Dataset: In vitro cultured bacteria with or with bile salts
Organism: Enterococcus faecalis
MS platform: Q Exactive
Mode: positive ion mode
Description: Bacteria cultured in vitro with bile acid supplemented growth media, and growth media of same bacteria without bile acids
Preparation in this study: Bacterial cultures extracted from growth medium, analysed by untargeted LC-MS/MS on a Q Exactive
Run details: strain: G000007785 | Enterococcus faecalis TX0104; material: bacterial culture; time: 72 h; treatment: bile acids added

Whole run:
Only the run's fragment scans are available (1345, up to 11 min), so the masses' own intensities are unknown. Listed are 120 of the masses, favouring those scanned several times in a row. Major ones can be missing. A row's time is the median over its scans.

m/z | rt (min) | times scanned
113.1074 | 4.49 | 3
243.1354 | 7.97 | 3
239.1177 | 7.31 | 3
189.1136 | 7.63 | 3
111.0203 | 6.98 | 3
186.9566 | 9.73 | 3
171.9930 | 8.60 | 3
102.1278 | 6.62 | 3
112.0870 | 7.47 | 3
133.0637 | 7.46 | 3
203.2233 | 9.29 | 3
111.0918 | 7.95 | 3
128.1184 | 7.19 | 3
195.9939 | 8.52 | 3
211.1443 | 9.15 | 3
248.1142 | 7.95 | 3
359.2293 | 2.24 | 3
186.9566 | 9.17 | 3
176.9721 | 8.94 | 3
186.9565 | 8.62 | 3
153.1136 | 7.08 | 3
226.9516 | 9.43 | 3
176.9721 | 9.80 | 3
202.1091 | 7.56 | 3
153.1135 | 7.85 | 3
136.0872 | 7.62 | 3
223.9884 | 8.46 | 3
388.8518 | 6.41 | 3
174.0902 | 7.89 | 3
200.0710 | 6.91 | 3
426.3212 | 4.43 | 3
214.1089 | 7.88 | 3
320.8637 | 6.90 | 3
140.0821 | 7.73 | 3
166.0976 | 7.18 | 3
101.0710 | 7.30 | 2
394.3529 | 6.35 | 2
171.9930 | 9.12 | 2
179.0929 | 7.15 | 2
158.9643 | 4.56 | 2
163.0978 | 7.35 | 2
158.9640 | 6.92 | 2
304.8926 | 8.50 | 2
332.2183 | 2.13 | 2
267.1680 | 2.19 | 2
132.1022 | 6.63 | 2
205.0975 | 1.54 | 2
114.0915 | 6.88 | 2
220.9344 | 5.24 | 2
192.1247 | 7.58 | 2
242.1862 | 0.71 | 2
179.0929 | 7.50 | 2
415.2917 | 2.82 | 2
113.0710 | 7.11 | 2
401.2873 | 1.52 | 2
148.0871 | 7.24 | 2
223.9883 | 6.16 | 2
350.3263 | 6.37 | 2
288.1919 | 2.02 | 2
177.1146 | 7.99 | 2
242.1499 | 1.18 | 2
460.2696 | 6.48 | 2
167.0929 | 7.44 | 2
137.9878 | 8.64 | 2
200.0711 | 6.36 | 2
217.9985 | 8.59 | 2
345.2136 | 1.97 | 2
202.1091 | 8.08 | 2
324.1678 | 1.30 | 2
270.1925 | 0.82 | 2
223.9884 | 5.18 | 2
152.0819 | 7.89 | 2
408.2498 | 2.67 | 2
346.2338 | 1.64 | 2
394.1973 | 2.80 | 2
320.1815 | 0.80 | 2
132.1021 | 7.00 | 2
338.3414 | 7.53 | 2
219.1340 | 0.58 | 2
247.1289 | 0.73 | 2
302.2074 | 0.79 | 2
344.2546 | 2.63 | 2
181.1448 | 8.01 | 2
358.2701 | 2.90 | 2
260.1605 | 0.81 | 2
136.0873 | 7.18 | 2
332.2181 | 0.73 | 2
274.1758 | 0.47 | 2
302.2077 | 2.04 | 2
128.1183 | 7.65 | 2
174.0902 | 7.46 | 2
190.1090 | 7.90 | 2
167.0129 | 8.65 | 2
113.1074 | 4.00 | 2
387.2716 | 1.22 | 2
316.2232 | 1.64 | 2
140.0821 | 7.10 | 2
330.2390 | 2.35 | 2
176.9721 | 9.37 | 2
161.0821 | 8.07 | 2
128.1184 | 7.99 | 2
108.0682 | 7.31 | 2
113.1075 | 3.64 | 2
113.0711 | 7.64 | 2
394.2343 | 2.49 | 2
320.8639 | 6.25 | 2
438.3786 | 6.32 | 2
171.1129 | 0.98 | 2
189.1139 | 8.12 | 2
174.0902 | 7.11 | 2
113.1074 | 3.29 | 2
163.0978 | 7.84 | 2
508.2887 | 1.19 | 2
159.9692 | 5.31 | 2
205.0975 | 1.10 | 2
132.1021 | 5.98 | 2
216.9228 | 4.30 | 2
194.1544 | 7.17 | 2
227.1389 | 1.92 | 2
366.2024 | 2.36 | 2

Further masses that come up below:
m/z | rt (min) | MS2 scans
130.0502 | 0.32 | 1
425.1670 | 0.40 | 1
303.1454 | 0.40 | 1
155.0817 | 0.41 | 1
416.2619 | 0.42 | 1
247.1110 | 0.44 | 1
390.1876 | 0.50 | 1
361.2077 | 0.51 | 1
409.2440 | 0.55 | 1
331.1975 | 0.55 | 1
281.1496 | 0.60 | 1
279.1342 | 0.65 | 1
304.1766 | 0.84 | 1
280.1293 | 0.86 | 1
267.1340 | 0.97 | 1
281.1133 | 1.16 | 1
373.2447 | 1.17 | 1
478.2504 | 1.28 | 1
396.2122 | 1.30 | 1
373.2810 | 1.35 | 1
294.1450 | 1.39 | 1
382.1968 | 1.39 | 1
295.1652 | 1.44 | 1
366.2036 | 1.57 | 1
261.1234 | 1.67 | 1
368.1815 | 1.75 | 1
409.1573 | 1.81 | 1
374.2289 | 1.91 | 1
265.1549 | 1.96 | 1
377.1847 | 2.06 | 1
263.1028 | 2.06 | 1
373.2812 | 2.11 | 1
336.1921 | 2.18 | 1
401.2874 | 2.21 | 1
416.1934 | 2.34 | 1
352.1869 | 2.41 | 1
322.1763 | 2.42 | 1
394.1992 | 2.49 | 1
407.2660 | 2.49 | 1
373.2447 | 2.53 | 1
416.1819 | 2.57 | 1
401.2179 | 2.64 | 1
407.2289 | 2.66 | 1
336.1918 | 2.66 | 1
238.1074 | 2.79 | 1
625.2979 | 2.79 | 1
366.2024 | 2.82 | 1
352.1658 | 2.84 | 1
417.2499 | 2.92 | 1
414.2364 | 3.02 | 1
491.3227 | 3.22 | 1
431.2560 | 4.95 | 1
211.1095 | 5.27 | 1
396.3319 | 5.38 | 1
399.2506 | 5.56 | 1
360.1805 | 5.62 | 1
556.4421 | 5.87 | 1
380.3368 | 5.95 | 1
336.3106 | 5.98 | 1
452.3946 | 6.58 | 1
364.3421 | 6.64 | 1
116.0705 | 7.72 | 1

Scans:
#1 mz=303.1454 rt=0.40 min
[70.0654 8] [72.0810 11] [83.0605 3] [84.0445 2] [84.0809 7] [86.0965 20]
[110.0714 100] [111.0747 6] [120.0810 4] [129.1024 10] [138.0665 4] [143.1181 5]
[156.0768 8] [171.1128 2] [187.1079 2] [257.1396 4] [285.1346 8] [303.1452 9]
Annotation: Tentatively Histidinyl-Phenylalanine, NC(Cc1cnc[nH]1)C(=O)NC(Cc1ccccc1)C(=O)O or a related isomer (C15H18N4O3, [M+H]+). Class: Carboxylic acids and derivatives.
Candidates for C15H18N4O3 [M+H]+, with the chance of each: Histidinyl-Phenylalanine, NC(Cc1cnc[nH]1)C(=O)NC(Cc1ccccc1)C(=O)O (0.34) | Phe-his, NC(Cc1ccccc1)C(=O)NC(Cc1cnc[nH]1)C(=O)O (0.05) | other (0.61)
Peak assignments: 70.0654 = C4H8N+ | 72.0810 = C4H10N+ | 84.0809 = C5H10N+ | 86.0965 = C5H12N+ | 110.0714 = C5H8N3+ | 120.0810 = C8H10N+ | 129.1024 = C6H13N2O+ | 143.1181 = C7H15N2O+ | 156.0768 = C6H10N3O2+ | 257.1396 = C14H17N4O+ loss of CH2O2 | 285.1346 = C15H17N4O2+ loss of H2O | 303.1452 = precursor

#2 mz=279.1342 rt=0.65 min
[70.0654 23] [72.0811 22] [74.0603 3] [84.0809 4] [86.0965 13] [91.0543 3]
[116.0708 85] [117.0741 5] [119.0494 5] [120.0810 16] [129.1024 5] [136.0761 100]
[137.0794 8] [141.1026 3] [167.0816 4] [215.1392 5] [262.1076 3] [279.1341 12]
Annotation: Level 2: tyrosyl-proline | C14H18N2O4 | [M+H]+ | NC(Cc1ccc(O)cc1)C(=O)N1CCCC1C(=O)O. (Organic acids and derivatives > Carboxylic acids and derivatives).
Peak assignments: 70.0654 = C4H8N+ pyrrolinium (proline/pyrrolidine immonium) | 72.0811 = C4H10N+ | 84.0809 = C5H10N+ | 86.0965 = C5H12N+ | 91.0543 = C7H7+ benzyl/tropylium | 116.0708 = C5H10NO2+ | 119.0494 = C8H7O+ | 120.0810 = C8H10N+ phenylalanine immonium | 136.0761 = C8H10NO+ tyrosine immonium | 262.1076 = C14H16NO4+ loss of NH3 | 279.1341 = precursor

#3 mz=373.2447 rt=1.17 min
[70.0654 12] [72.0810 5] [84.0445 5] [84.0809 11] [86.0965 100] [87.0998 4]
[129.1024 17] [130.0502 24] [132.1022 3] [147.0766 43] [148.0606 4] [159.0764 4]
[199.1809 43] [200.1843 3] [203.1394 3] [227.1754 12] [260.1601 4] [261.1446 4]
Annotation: Tentatively Ile-Ile-Gln, CCC(C)C(N)C(=O)NC(C(=O)NC(CCC(N)=O)C(=O)O)C(C)CC or a related isomer (C17H32N4O5, [M+H]+). Class: Polypeptides.
Candidates for C17H32N4O5 [M+H]+, with the chance of each: Ile-Ile-Gln, CCC(C)C(N)C(=O)NC(C(=O)NC(CCC(N)=O)C(=O)O)C(C)CC (0.12) | Ile-Leu-Gln, CCC(C)C(N)C(=O)NC(CC(C)C)C(=O)NC(CCC(N)=O)C(=O)O (0.04) | Leu-Leu-Gln, CC(C)CC(N)C(=O)NC(CC(C)C)C(=O)NC(CCC(N)=O)C(=O)O (0.03) | other (0.81)
Peak assignments: 70.0654 = C4H8N+ | 72.0810 = C4H10N+ | 84.0445 = C4H6NO+ | 84.0809 = C5H10N+ | 86.0965 = C5H12N+ | 129.1024 = C6H13N2O+ | 130.0502 = C5H8NO3+ | 147.0766 = C5H11N2O3+ | 148.0606 = C5H10NO4+ | 199.1809 = C11H23N2O+ | 227.1754 = C12H23N2O2+ | 260.1601 = C11H22N3O4+

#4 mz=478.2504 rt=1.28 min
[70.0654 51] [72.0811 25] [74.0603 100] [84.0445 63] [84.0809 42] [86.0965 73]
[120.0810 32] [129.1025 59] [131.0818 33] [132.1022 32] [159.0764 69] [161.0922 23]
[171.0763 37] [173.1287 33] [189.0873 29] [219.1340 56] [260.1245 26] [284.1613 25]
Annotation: Tentatively CCC(C)C(NC(=O)C(CO)NC(=O)C(C)N)C(=O)NC(C(=O)NC(CO)C(=O)O)C(C)O or a related isomer (C19H35N5O9, [M+H]+).
Peak assignments: 70.0654 = C4H8N+ | 72.0811 = C4H10N+ | 74.0603 = C3H8NO+ | 84.0445 = C4H6NO+ | 84.0809 = C5H10N+ | 86.0965 = C5H12N+ | 120.0810 = C8H10N+ | 129.1025 = C6H13N2O+ | 131.0818 = C5H11N2O2+ | 132.1022 = C6H14NO2+ | 159.0764 = C6H11N2O3+ | 161.0922 = C6H13N2O3+ | 171.0763 = C7H11N2O3+ | 173.1287 = C8H17N2O2+ | 189.0873 = C7H13N2O4+ | 219.1340 = C9H19N2O4+ | 260.1245 = C10H18N3O5+ | 284.1613 = C13H22N3O4+

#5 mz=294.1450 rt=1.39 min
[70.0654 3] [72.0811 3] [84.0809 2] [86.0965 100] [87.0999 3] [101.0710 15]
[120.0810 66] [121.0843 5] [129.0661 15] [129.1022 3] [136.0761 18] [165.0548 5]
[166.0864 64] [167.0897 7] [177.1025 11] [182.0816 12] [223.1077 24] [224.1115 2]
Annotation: Tentatively Ala-Gly-Phe, CC(N)C(=O)NCC(=O)NC(Cc1ccccc1)C(=O)O or a related isomer (C14H19N3O4, [M+H]+).
Candidates for C14H19N3O4 [M+H]+, with the chance of each: Ala-Gly-Phe, CC(N)C(=O)NCC(=O)NC(Cc1ccccc1)C(=O)O (0.36) | other (0.64)
Peak assignments: 86.0965 = C5H12N+ | 101.0710 = C4H9N2O+ | 120.0810 = C8H10N+ | 129.0661 = C5H9N2O2+ | 136.0761 = C8H10NO+ | 165.0548 = C9H9O3+ | 166.0864 = C9H12NO2+ | 177.1025 = C10H13N2O+ | 182.0816 = C9H12NO3+ | 223.1077 = C11H15N2O3+ loss of C3H5NO

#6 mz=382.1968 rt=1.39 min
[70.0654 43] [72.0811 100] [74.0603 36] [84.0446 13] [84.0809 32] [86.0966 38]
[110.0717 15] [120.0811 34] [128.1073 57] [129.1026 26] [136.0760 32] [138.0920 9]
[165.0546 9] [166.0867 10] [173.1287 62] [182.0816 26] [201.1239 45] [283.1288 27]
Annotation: Tentatively Val-Thr-Tyr, CC(C)C(N)C(=O)NC(C(=O)NC(Cc1ccc(O)cc1)C(=O)O)C(C)O or a related isomer (C18H27N3O6, [M+H]+). Class: Polypeptides.
Peak assignments: 70.0654 = C4H8N+ | 72.0811 = C4H10N+ | 74.0603 = C3H8NO+ | 84.0446 = C4H6NO+ | 84.0809 = C5H10N+ | 86.0966 = C5H12N+ | 110.0717 = C5H8N3+ | 120.0811 = C8H10N+ | 128.1073 = C7H14NO+ | 129.1026 = C6H13N2O+ | 136.0760 = C8H10NO+ | 138.0920 = C8H12NO+ | 165.0546 = C9H9O3+ | 166.0867 = C9H12NO2+ | 173.1287 = C8H17N2O2+ | 182.0816 = C9H12NO3+ | 201.1239 = C9H17N2O3+ | 283.1288 = C13H19N2O5+ loss of C5H9NO

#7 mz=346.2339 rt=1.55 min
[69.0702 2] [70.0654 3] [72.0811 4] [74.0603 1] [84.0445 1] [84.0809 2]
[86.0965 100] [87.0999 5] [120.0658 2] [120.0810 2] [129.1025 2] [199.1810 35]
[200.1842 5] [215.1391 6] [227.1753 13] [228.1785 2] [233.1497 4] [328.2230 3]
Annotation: Tentatively Leu-Leu-Thr, CC(C)CC(N)C(=O)NC(CC(C)C)C(=O)NC(C(=O)O)C(C)O or a related isomer (C16H31N3O5, [M+H]+). Class: Polypeptides.
Peak assignments: 72.0811 = C4H10N+ | 86.0965 = C5H12N+ | 199.1810 = C11H23N2O+ | 215.1391 = C10H19N2O3+ | 227.1753 = C12H23N2O2+ | 233.1497 = C10H21N2O4+

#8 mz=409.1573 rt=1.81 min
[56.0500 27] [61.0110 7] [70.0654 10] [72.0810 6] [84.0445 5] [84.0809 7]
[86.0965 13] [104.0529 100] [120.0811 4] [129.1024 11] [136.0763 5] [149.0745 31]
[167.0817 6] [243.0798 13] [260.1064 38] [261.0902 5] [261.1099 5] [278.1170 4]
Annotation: Tentatively Met-Gln-Met, CSCCC(N)C(=O)NC(CCC(N)=O)C(=O)NC(CCSC)C(=O)O or a related isomer (C15H28N4O5S2, [M+H]+). Class: Polypeptides.
Peak assignments: 56.0500 = C3H6N+ | 61.0110 = C2H5S+ | 70.0654 = C4H8N+ | 72.0810 = C4H10N+ | 84.0445 = C4H6NO+ | 84.0809 = C5H10N+ | 86.0965 = C5H12N+ | 104.0529 = C4H10NS+ | 129.1024 = C6H13N2O+ | 136.0763 = C8H10NO+ | 149.0745 = C5H13N2OS+ | 167.0817 = C8H11N2O2+ | 243.0798 = C10H15N2O3S+ | 260.1064 = C10H18N3O3S+ | 261.0902 = C10H17N2O4S+

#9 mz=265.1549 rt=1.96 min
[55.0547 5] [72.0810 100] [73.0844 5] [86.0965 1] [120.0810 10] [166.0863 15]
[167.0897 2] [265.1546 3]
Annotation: Neutral formula C14H20N2O3 ([M+H]+); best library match Valylphenylalanine, SMILES C(C)(C)C(N)C(=O)NC(Cc1ccccc1)C(=O)O. Compound class: Organic acids and derivatives > Carboxylic acids and derivatives.
Peak assignments: 55.0547 = C4H7+ | 72.0810 = C4H10N+ valine immonium | 86.0965 = C5H12N+ | 120.0810 = C8H10N+ phenylalanine immonium | 166.0863 = C9H12NO2+ loss of C5H9NO | 265.1546 = precursor

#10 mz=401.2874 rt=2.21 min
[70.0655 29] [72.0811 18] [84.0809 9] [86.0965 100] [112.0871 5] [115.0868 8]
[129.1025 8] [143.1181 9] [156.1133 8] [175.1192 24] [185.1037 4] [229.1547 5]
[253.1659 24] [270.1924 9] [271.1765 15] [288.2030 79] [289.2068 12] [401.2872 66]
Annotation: Tentatively Ile-Arg-Leu, CCC(C)C(N)C(=O)NC(CCCN=C(N)N)C(=O)NC(CC(C)C)C(=O)O or a related isomer (C18H36N6O4, [M+H]+). Class: Polypeptides.
Peak assignments: 70.0655 = C4H8N+ | 72.0811 = C4H10N+ | 84.0809 = C5H10N+ | 86.0965 = C5H12N+ | 112.0871 = C5H10N3+ | 115.0868 = C5H11N2O+ | 129.1025 = C6H13N2O+ | 143.1181 = C7H15N2O+ | 156.1133 = C7H14N3O+ | 175.1192 = C6H15N4O2+ | 185.1037 = C7H13N4O2+ | 229.1547 = C11H21N2O3+ | 253.1659 = C12H21N4O2+ | 270.1924 = C12H24N5O2+ | 271.1765 = C12H23N4O3+ | 288.2030 = C12H26N5O3+ | 401.2872 = precursor

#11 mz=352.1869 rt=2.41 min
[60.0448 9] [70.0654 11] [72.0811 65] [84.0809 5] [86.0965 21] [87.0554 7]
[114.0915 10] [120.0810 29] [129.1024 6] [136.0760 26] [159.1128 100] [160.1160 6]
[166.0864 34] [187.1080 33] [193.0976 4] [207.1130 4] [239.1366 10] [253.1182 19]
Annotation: Tentatively Val-Ser-Phe, CC(C)C(N)C(=O)NC(CO)C(=O)NC(Cc1ccccc1)C(=O)O or a related isomer (C17H25N3O5, [M+H]+). Class: Polypeptides.
Peak assignments: 60.0448 = C2H6NO+ | 70.0654 = C4H8N+ | 72.0811 = C4H10N+ | 84.0809 = C5H10N+ | 86.0965 = C5H12N+ | 87.0554 = C3H7N2O+ | 114.0915 = C6H12NO+ | 120.0810 = C8H10N+ | 129.1024 = C6H13N2O+ | 136.0760 = C8H10NO+ | 159.1128 = C7H15N2O2+ | 166.0864 = C9H12NO2+ | 187.1080 = C8H15N2O3+ | 193.0976 = C10H13N2O2+ | 207.1130 = C11H15N2O2+ | 253.1182 = C12H17N2O4+ loss of C5H9NO

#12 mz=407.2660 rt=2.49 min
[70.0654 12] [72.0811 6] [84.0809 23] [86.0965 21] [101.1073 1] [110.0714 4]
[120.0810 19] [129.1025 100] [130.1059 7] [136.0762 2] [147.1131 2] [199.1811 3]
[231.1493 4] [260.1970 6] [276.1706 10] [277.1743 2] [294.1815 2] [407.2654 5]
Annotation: Tentatively Lys-Phe-Leu, CC(C)CC(NC(=O)C(Cc1ccccc1)NC(=O)C(N)CCCCN)C(=O)O or a related isomer (C21H34N4O4, [M+H]+). Class: Polypeptides.
Candidates for C21H34N4O4 [M+H]+, with the chance of each: Lys-Phe-Leu, CC(C)CC(NC(=O)C(Cc1ccccc1)NC(=O)C(N)CCCCN)C(=O)O (0.08) | Lys-Phe-Ile, CCC(C)C(NC(=O)C(Cc1ccccc1)NC(=O)C(N)CCCCN)C(=O)O (0.05) | other (0.87)
Peak assignments: 70.0654 = C4H8N+ | 72.0811 = C4H10N+ | 84.0809 = C5H10N+ | 86.0965 = C5H12N+ | 120.0810 = C8H10N+ | 129.1025 = C6H13N2O+ | 260.1970 = C12H26N3O3+ | 276.1706 = C15H22N3O2+ | 407.2654 = precursor

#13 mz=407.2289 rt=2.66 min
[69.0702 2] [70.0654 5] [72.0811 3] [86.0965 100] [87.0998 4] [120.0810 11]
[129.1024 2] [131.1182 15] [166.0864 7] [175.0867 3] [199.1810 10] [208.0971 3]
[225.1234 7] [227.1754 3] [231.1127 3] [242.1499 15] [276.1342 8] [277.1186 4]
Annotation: Tentatively Leu-Gln-Phe, CC(C)CC(N)C(=O)NC(CCC(N)=O)C(=O)NC(Cc1ccccc1)C(=O)O or a related isomer (C20H30N4O5, [M+H]+). Class: Polypeptides.
Peak assignments: 70.0654 = C4H8N+ | 86.0965 = C5H12N+ | 120.0810 = C8H10N+ | 131.1182 = C6H15N2O+ | 166.0864 = C9H12NO2+ | 199.1810 = C11H23N2O+ | 225.1234 = C11H17N2O3+ | 242.1499 = C11H20N3O3+ | 276.1342 = C14H18N3O3+ | 277.1186 = C14H17N2O4+

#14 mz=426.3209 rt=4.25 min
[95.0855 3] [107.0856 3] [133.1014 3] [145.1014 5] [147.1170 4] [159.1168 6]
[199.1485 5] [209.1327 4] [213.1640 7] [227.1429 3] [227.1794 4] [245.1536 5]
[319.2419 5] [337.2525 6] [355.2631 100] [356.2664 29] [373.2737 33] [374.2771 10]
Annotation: [M+NH4]+, C24H40O5, CC(CCC(=O)O)C1CCC2C3C(O)CC4CC(O)CCC4(C)C3CC(O)C12C, cholic acid [level 2]. Belongs to Steroids and steroid derivatives.
Peak assignments: 95.0855 = C7H11+ | 107.0856 = C8H11+ | 133.1014 = C10H13+ | 145.1014 = C11H13+ | 147.1170 = C11H15+ | 159.1168 = C12H15+ | 199.1485 = C15H19+ | 209.1327 = C16H17+ | 213.1640 = C16H21+ | 227.1429 = C16H19O+ | 227.1794 = C17H23+ | 337.2525 = C24H33O+ | 355.2631 = C24H35O2+ | 373.2737 = C24H37O3+ loss of 2 H2O + NH3

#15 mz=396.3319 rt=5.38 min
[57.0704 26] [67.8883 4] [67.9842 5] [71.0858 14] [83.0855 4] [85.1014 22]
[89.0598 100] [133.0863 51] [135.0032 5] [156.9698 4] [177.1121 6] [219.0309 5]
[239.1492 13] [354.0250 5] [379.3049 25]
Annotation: Tentatively 2-[2-[2-[2-(2-decoxyethoxy)ethoxy]ethoxy]ethoxy]ethanol, CCCCCCCCCCOCCOCCOCCOCCOCCO or a related isomer (C20H42O6, [M+NH4]+). Class: Organooxygen compounds.
Peak assignments: 57.0704 = C4H9+ | 71.0858 = C5H11+ | 83.0855 = C6H11+ | 85.1014 = C6H13+ | 89.0598 = C4H9O2+ | 133.0863 = C6H13O3+ | 177.1121 = C8H17O4+ | 239.1492 = C10H23O6+ | 379.3049 = C20H43O6+ loss of NH3

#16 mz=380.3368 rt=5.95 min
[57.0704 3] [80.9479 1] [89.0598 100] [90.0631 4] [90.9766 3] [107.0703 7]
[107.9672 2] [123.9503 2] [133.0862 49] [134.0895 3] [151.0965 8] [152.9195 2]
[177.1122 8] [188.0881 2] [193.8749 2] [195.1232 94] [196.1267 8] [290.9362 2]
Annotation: Tentatively 3,6,9,12-Tetraoxatetracosan-1-ol, CCCCCCCCCCCCOCCOCCOCCOCCO or a related isomer (C20H42O5, [M+NH4]+). Class: Organooxygen compounds.
Peak assignments: 107.0703 = C4H11O3+ | 151.0965 = C6H15O4+ | 195.1232 = C8H19O5+

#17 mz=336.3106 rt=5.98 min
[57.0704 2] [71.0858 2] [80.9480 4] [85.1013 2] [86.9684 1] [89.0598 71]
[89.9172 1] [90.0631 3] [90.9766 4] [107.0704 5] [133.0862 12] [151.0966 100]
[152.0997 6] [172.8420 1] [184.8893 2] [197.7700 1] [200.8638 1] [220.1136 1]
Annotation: Likely Triethylene Glycol Monododecyl Ether, CCCCCCCCCCCCOCCOCCOCCO or a close isomer (C18H38O4, [M+NH4]+). Class: Organooxygen compounds.
Peak assignments: 107.0704 = C4H11O3+ | 151.0966 = C6H15O4+

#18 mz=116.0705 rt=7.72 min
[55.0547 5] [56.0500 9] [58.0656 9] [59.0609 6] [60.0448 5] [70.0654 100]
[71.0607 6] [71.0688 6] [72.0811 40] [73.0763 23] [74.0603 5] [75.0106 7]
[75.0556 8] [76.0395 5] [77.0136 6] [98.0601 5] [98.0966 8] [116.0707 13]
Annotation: Likely Proline, O=C(O)C1CCCN1 (C5H9NO2, [M+H]+).
Candidates for C5H9NO2 [M+H]+, with the chance of each: Proline, O=C(O)C1CCCN1 (0.71) | 2-(prop-1-enylamino)acetic acid, CC=CNCC(=O)O (0.05) | other (0.24)
Peak assignments: 55.0547 = C4H7+ loss of CH3NO2 | 56.0500 = C3H6N+ loss of C2H4O2 | 58.0656 = C3H8N+ loss of C2H2O2 | 60.0448 = C2H6NO+ loss of C3H4O | 70.0654 = C4H8N+ pyrrolinium (proline/pyrrolidine immonium) | 72.0811 = C4H10N+ loss of CO2 | 74.0603 = C3H8NO+ loss of C2H2O | 76.0395 = C2H6NO2+ loss of C3H4 | 98.0601 = C5H8NO+ loss of H2O | 116.0707 = precursor

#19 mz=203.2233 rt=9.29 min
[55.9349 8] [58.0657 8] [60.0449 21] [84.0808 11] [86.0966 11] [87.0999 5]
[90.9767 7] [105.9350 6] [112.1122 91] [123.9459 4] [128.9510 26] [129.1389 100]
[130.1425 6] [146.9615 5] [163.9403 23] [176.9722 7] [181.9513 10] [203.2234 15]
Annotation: Likely Spermine, NCCCNCCCCNCCCN (C10H26N4, [M+H]+). Some main peaks are unassigned, so the spectrum may be mixed.

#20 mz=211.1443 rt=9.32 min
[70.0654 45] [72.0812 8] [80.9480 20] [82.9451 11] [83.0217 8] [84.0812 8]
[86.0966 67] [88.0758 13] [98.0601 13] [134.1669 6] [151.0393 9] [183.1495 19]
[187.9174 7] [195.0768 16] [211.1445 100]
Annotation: Tentatively Cyclo(proline-leucine), CC(C)CC1NC(=O)C2CCCN2C1=O or a related isomer (C11H18N2O2, [M+H]+). Class: Carboxylic acids and derivatives.
Peak assignments: 70.0654 = C4H8N+ | 72.0812 = C4H10N+ | 84.0812 = C5H10N+ | 86.0966 = C5H12N+ | 88.0758 = C4H10NO+ | 98.0601 = C5H8NO+ | 183.1495 = C10H19N2O+ loss of CO | 211.1445 = precursor

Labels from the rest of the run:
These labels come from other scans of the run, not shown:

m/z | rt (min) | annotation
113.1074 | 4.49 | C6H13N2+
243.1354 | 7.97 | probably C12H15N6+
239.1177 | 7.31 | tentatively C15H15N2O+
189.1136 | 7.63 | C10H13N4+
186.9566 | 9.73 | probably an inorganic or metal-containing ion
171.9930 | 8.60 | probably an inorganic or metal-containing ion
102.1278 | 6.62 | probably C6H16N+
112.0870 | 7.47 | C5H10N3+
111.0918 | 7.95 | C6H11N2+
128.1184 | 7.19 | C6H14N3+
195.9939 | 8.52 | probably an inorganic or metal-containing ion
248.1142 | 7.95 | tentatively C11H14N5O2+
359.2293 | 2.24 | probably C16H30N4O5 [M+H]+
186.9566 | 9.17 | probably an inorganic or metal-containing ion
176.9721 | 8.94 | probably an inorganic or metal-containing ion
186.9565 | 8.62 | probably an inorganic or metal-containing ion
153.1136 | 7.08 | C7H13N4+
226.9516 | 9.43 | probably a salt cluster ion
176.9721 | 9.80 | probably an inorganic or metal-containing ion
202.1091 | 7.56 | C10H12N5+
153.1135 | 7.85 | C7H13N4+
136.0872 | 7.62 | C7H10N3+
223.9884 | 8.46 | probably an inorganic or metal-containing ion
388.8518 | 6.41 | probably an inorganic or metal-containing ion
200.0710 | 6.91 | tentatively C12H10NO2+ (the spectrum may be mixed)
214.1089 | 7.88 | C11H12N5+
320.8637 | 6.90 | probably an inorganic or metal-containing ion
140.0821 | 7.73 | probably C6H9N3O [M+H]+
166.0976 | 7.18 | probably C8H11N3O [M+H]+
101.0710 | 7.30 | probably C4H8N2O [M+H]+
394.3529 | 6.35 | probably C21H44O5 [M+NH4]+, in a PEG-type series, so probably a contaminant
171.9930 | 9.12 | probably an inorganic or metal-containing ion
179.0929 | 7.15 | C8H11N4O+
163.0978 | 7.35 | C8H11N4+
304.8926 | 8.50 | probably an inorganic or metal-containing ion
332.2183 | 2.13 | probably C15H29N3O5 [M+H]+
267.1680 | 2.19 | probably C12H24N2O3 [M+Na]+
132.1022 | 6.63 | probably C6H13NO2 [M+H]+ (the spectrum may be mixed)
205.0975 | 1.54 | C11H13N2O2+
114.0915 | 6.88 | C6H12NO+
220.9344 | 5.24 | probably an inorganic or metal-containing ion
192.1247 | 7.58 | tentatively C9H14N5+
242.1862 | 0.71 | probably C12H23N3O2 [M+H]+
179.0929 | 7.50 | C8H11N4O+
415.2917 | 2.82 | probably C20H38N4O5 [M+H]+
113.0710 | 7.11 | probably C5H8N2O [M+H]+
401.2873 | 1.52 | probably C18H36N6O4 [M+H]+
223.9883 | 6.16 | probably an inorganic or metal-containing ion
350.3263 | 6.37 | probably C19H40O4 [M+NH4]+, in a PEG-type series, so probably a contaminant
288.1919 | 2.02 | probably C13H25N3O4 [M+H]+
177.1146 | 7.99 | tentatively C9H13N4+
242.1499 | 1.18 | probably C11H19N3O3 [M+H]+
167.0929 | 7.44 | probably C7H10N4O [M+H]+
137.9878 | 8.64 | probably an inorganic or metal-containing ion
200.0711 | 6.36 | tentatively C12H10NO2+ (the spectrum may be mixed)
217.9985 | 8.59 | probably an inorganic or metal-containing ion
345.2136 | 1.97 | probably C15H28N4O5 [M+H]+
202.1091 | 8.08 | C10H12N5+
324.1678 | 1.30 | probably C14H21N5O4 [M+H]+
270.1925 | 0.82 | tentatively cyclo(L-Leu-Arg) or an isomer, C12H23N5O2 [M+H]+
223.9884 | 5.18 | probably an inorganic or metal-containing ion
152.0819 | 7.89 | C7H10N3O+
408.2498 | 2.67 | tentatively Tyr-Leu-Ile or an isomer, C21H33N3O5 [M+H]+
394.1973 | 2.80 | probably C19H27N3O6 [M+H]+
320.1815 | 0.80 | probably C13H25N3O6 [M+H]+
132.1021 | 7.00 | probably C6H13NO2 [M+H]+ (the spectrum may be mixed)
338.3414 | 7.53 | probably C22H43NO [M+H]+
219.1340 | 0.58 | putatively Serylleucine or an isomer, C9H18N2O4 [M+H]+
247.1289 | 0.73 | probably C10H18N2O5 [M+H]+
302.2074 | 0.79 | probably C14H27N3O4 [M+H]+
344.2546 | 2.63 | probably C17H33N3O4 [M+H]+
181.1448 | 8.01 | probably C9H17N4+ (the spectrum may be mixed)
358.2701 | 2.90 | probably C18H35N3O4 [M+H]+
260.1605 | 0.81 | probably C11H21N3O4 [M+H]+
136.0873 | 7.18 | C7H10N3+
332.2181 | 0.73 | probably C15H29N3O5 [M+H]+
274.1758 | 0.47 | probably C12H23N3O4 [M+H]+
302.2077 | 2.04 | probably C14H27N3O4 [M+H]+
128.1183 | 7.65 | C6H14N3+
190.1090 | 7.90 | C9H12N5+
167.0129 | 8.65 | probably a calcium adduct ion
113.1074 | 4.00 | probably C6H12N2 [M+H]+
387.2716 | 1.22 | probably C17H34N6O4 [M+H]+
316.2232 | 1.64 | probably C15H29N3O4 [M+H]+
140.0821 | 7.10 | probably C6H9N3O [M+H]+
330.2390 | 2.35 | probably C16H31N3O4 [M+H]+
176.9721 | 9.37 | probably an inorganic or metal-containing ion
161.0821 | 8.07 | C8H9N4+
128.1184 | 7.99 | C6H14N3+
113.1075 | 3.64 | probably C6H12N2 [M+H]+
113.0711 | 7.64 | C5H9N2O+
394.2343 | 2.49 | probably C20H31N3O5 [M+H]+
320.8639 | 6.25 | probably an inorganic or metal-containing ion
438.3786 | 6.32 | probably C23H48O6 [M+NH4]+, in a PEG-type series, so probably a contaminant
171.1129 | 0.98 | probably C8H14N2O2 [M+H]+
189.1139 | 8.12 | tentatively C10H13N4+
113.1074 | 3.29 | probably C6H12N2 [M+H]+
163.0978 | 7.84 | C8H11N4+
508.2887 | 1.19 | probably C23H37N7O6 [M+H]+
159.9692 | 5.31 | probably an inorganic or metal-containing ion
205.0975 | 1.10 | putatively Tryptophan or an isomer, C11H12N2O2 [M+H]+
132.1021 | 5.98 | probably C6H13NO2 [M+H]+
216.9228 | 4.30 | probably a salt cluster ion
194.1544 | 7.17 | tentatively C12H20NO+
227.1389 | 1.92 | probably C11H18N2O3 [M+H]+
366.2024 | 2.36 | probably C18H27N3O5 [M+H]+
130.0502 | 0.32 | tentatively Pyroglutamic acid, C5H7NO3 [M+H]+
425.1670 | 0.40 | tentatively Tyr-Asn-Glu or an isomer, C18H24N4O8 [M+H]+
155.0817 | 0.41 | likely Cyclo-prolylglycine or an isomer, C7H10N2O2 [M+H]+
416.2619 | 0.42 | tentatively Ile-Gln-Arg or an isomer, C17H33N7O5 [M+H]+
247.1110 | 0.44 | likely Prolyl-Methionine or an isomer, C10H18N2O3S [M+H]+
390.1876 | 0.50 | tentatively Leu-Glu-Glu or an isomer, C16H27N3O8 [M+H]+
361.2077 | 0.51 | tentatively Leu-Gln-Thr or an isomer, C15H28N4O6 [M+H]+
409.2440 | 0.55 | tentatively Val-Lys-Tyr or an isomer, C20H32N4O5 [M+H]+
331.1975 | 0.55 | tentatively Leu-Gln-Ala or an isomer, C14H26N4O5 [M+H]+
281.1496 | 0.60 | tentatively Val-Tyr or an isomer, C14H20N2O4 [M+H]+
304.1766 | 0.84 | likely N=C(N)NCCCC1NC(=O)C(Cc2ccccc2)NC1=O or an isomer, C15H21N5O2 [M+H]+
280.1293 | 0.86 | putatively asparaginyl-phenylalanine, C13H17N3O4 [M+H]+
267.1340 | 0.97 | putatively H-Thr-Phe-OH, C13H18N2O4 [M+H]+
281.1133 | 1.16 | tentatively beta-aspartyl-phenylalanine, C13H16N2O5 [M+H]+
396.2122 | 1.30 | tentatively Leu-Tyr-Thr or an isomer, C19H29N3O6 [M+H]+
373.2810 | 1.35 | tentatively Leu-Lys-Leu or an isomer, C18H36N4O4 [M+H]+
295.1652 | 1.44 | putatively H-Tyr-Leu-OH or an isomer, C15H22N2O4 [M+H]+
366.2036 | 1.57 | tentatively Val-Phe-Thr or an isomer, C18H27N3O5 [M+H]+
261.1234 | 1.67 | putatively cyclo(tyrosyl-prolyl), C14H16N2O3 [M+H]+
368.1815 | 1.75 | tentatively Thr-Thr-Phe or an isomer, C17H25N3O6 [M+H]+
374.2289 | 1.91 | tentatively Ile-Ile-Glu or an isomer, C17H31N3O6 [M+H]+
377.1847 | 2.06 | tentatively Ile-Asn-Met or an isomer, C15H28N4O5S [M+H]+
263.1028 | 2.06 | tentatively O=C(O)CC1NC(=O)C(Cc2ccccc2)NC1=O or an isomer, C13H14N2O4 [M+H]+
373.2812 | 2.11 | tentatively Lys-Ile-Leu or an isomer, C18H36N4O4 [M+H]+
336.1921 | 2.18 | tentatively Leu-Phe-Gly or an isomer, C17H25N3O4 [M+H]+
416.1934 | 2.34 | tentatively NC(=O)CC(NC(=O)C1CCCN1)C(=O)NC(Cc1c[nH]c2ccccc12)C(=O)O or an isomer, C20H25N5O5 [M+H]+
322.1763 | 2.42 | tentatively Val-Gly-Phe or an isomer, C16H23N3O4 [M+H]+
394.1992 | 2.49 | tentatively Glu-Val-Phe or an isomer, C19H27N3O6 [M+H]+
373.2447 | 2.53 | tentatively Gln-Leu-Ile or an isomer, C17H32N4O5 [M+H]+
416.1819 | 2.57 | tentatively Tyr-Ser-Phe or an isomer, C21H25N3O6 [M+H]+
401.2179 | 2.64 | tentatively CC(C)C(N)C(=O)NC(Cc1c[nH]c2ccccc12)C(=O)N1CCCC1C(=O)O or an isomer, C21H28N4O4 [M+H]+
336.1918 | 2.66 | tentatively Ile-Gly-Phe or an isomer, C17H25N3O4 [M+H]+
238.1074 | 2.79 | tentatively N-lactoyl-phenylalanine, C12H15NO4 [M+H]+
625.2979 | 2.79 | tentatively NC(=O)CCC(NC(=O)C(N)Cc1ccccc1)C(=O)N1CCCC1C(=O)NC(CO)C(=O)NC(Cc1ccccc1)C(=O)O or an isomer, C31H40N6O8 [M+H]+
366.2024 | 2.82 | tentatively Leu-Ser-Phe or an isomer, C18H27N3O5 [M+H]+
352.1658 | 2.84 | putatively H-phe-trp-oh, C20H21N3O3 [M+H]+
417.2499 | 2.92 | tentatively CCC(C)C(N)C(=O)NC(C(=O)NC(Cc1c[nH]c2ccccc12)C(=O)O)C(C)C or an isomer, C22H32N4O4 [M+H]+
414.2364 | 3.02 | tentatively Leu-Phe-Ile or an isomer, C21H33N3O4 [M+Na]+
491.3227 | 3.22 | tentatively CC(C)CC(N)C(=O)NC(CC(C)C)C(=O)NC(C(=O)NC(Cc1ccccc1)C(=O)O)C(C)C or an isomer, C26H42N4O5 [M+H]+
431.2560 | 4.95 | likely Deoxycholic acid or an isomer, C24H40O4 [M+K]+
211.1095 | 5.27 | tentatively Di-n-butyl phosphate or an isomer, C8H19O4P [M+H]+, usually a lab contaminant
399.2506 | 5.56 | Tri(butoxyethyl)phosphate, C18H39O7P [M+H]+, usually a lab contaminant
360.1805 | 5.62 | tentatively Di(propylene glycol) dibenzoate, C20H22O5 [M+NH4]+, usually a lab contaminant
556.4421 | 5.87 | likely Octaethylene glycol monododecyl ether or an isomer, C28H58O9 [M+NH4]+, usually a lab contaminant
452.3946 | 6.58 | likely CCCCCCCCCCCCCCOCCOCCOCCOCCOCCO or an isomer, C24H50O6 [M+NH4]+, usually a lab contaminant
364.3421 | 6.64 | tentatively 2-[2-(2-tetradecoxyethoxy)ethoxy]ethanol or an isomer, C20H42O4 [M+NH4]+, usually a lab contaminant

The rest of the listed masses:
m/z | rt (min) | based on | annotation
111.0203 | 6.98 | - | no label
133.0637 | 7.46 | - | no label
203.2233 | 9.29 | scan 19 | likely Spermine, C10H26N4 [M+H]+ (the spectrum may be mixed)
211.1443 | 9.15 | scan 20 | tentatively Cyclo(proline-leucine) or an isomer, C11H18N2O2 [M+H]+
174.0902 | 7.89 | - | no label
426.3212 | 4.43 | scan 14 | putatively cholic acid, C24H40O5 [M+NH4]+
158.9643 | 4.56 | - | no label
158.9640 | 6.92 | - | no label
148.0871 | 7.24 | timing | probably [M+H-H2O]+ of the molecule that gives 166.0976 (C8H11N3O)
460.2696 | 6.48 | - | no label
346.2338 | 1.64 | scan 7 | tentatively Leu-Leu-Thr or an isomer, C16H31N3O5 [M+H]+
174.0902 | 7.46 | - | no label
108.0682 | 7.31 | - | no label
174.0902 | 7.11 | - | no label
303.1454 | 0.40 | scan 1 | tentatively Histidinyl-Phenylalanine or an isomer, C15H18N4O3 [M+H]+
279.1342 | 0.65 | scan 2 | putatively tyrosyl-proline, C14H18N2O4 [M+H]+
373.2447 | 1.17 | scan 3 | tentatively Ile-Ile-Gln or an isomer, C17H32N4O5 [M+H]+
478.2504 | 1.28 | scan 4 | tentatively CCC(C)C(NC(=O)C(CO)NC(=O)C(C)N)C(=O)NC(C(=O)NC(CO)C(=O)O)C(C)O or an isomer, C19H35N5O9 [M+H]+
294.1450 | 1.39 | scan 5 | tentatively Ala-Gly-Phe or an isomer, C14H19N3O4 [M+H]+
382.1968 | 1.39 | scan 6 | tentatively Val-Thr-Tyr or an isomer, C18H27N3O6 [M+H]+
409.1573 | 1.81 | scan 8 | tentatively Met-Gln-Met or an isomer, C15H28N4O5S2 [M+H]+
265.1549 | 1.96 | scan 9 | putatively Valylphenylalanine, C14H20N2O3 [M+H]+
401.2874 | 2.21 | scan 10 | tentatively Ile-Arg-Leu or an isomer, C18H36N6O4 [M+H]+
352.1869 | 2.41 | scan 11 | tentatively Val-Ser-Phe or an isomer, C17H25N3O5 [M+H]+
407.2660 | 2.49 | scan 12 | tentatively Lys-Phe-Leu or an isomer, C21H34N4O4 [M+H]+
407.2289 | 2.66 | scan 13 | tentatively Leu-Gln-Phe or an isomer, C20H30N4O5 [M+H]+
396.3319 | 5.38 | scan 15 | tentatively 2-[2-[2-[2-(2-decoxyethoxy)ethoxy]ethoxy]ethoxy]ethanol or an isomer, C20H42O6 [M+NH4]+, usually a lab contaminant
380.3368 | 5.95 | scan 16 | tentatively 3,6,9,12-Tetraoxatetracosan-1-ol or an isomer, C20H42O5 [M+NH4]+, usually a lab contaminant
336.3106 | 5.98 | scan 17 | likely Triethylene Glycol Monododecyl Ether or an isomer, C18H38O4 [M+NH4]+, usually a lab contaminant
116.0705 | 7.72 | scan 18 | likely Proline, C5H9NO2 [M+H]+

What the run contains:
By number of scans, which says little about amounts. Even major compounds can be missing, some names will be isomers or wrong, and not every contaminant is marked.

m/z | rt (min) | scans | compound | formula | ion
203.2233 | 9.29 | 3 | likely Spermine (the spectrum may be mixed) | C10H26N4 | [M+H]+
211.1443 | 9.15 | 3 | tentatively Cyclo(proline-leucine) or an isomer | C11H18N2O2 | [M+H]+
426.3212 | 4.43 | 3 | putatively cholic acid | C24H40O5 | [M+NH4]+
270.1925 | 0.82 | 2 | tentatively cyclo(L-Leu-Arg) or an isomer | C12H23N5O2 | [M+H]+
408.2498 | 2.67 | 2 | tentatively Tyr-Leu-Ile or an isomer | C21H33N3O5 | [M+H]+
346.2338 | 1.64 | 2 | tentatively Leu-Leu-Thr or an isomer | C16H31N3O5 | [M+H]+
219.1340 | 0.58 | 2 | putatively Serylleucine or an isomer | C9H18N2O4 | [M+H]+
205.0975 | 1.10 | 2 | putatively Tryptophan or an isomer | C11H12N2O2 | [M+H]+
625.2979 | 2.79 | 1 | tentatively NC(=O)CCC(NC(=O)C(N)Cc1ccccc1)C(=O)N1CCCC1C(=O)NC(CO)C(=O)NC(Cc1ccccc1)C(=O)O or an isomer | C31H40N6O8 | [M+H]+
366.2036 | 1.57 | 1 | tentatively Val-Phe-Thr or an isomer | C18H27N3O5 | [M+H]+
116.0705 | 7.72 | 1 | likely Proline | C5H9NO2 | [M+H]+
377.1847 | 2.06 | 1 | tentatively Ile-Asn-Met or an isomer | C15H28N4O5S | [M+H]+
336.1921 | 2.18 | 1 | tentatively Leu-Phe-Gly or an isomer | C17H25N3O4 | [M+H]+
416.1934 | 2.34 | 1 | tentatively NC(=O)CC(NC(=O)C1CCCN1)C(=O)NC(Cc1c[nH]c2ccccc12)C(=O)O or an isomer | C20H25N5O5 | [M+H]+
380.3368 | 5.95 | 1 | tentatively 3,6,9,12-Tetraoxatetracosan-1-ol or an isomer, usually a lab contaminant | C20H42O5 | [M+NH4]+
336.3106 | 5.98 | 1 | likely Triethylene Glycol Monododecyl Ether or an isomer, usually a lab contaminant | C18H38O4 | [M+NH4]+
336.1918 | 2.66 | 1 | tentatively Ile-Gly-Phe or an isomer | C17H25N3O4 | [M+H]+
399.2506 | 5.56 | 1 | Tri(butoxyethyl)phosphate, usually a lab contaminant | C18H39O7P | [M+H]+
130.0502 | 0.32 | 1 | tentatively Pyroglutamic acid | C5H7NO3 | [M+H]+
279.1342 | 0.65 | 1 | putatively tyrosyl-proline | C14H18N2O4 | [M+H]+
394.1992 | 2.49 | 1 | tentatively Glu-Val-Phe or an isomer | C19H27N3O6 | [M+H]+
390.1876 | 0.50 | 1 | tentatively Leu-Glu-Glu or an isomer | C16H27N3O8 | [M+H]+
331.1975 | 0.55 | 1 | tentatively Leu-Gln-Ala or an isomer | C14H26N4O5 | [M+H]+
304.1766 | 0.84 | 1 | likely N=C(N)NCCCC1NC(=O)C(Cc2ccccc2)NC1=O or an isomer | C15H21N5O2 | [M+H]+
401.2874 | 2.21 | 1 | tentatively Ile-Arg-Leu or an isomer | C18H36N6O4 | [M+H]+
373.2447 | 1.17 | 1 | tentatively Ile-Ile-Gln or an isomer | C17H32N4O5 | [M+H]+
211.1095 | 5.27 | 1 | tentatively Di-n-butyl phosphate or an isomer, usually a lab contaminant | C8H19O4P | [M+H]+
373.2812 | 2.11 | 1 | tentatively Lys-Ile-Leu or an isomer | C18H36N4O4 | [M+H]+
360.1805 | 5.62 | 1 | tentatively Di(propylene glycol) dibenzoate, usually a lab contaminant | C20H22O5 | [M+NH4]+
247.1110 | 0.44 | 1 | likely Prolyl-Methionine or an isomer | C10H18N2O3S | [M+H]+
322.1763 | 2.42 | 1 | tentatively Val-Gly-Phe or an isomer | C16H23N3O4 | [M+H]+
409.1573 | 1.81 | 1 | tentatively Met-Gln-Met or an isomer | C15H28N4O5S2 | [M+H]+
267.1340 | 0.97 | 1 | putatively H-Thr-Phe-OH | C13H18N2O4 | [M+H]+
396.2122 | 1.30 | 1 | tentatively Leu-Tyr-Thr or an isomer | C19H29N3O6 | [M+H]+
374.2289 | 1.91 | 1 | tentatively Ile-Ile-Glu or an isomer | C17H31N3O6 | [M+H]+
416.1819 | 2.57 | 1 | tentatively Tyr-Ser-Phe or an isomer | C21H25N3O6 | [M+H]+
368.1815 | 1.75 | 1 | tentatively Thr-Thr-Phe or an isomer | C17H25N3O6 | [M+H]+
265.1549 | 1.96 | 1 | putatively Valylphenylalanine | C14H20N2O3 | [M+H]+
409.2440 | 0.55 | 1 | tentatively Val-Lys-Tyr or an isomer | C20H32N4O5 | [M+H]+
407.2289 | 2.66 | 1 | tentatively Leu-Gln-Phe or an isomer | C20H30N4O5 | [M+H]+
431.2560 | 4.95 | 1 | likely Deoxycholic acid or an isomer | C24H40O4 | [M+K]+
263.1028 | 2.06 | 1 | tentatively O=C(O)CC1NC(=O)C(Cc2ccccc2)NC1=O or an isomer | C13H14N2O4 | [M+H]+
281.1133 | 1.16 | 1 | tentatively beta-aspartyl-phenylalanine | C13H16N2O5 | [M+H]+
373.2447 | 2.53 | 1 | tentatively Gln-Leu-Ile or an isomer | C17H32N4O5 | [M+H]+
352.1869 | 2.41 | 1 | tentatively Val-Ser-Phe or an isomer | C17H25N3O5 | [M+H]+
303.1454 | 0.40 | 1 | tentatively Histidinyl-Phenylalanine or an isomer | C15H18N4O3 | [M+H]+
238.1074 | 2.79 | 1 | tentatively N-lactoyl-phenylalanine | C12H15NO4 | [M+H]+
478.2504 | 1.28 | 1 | tentatively CCC(C)C(NC(=O)C(CO)NC(=O)C(C)N)C(=O)NC(C(=O)NC(CO)C(=O)O)C(C)O or an isomer | C19H35N5O9 | [M+H]+
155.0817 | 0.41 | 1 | likely Cyclo-prolylglycine or an isomer | C7H10N2O2 | [M+H]+
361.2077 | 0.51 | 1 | tentatively Leu-Gln-Thr or an isomer | C15H28N4O6 | [M+H]+
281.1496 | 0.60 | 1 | tentatively Val-Tyr or an isomer | C14H20N2O4 | [M+H]+
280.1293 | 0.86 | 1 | putatively asparaginyl-phenylalanine | C13H17N3O4 | [M+H]+
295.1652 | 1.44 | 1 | putatively H-Tyr-Leu-OH or an isomer | C15H22N2O4 | [M+H]+
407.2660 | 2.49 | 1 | tentatively Lys-Phe-Leu or an isomer | C21H34N4O4 | [M+H]+
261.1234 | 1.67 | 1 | putatively cyclo(tyrosyl-prolyl) | C14H16N2O3 | [M+H]+
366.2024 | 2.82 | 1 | tentatively Leu-Ser-Phe or an isomer | C18H27N3O5 | [M+H]+
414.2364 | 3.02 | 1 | tentatively Leu-Phe-Ile or an isomer | C21H33N3O4 | [M+Na]+
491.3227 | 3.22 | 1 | tentatively CC(C)CC(N)C(=O)NC(CC(C)C)C(=O)NC(C(=O)NC(Cc1ccccc1)C(=O)O)C(C)C or an isomer | C26H42N4O5 | [M+H]+
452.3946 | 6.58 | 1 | likely CCCCCCCCCCCCCCOCCOCCOCCOCCOCCO or an isomer, usually a lab contaminant | C24H50O6 | [M+NH4]+
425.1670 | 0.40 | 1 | tentatively Tyr-Asn-Glu or an isomer | C18H24N4O8 | [M+H]+
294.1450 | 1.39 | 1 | tentatively Ala-Gly-Phe or an isomer | C14H19N3O4 | [M+H]+
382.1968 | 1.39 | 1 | tentatively Val-Thr-Tyr or an isomer | C18H27N3O6 | [M+H]+
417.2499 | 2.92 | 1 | tentatively CCC(C)C(N)C(=O)NC(C(=O)NC(Cc1c[nH]c2ccccc12)C(=O)O)C(C)C or an isomer | C22H32N4O4 | [M+H]+
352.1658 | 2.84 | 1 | putatively H-phe-trp-oh | C20H21N3O3 | [M+H]+
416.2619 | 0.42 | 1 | tentatively Ile-Gln-Arg or an isomer | C17H33N7O5 | [M+H]+
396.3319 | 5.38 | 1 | tentatively 2-[2-[2-[2-(2-decoxyethoxy)ethoxy]ethoxy]ethoxy]ethanol or an isomer, usually a lab contaminant | C20H42O6 | [M+NH4]+
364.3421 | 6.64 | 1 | tentatively 2-[2-(2-tetradecoxyethoxy)ethoxy]ethanol or an isomer, usually a lab contaminant | C20H42O4 | [M+NH4]+
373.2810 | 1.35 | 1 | tentatively Leu-Lys-Leu or an isomer | C18H36N4O4 | [M+H]+
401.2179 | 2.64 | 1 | tentatively CC(C)C(N)C(=O)NC(Cc1c[nH]c2ccccc12)C(=O)N1CCCC1C(=O)O or an isomer | C21H28N4O4 | [M+H]+
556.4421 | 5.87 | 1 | likely Octaethylene glycol monododecyl ether or an isomer, usually a lab contaminant | C28H58O9 | [M+NH4]+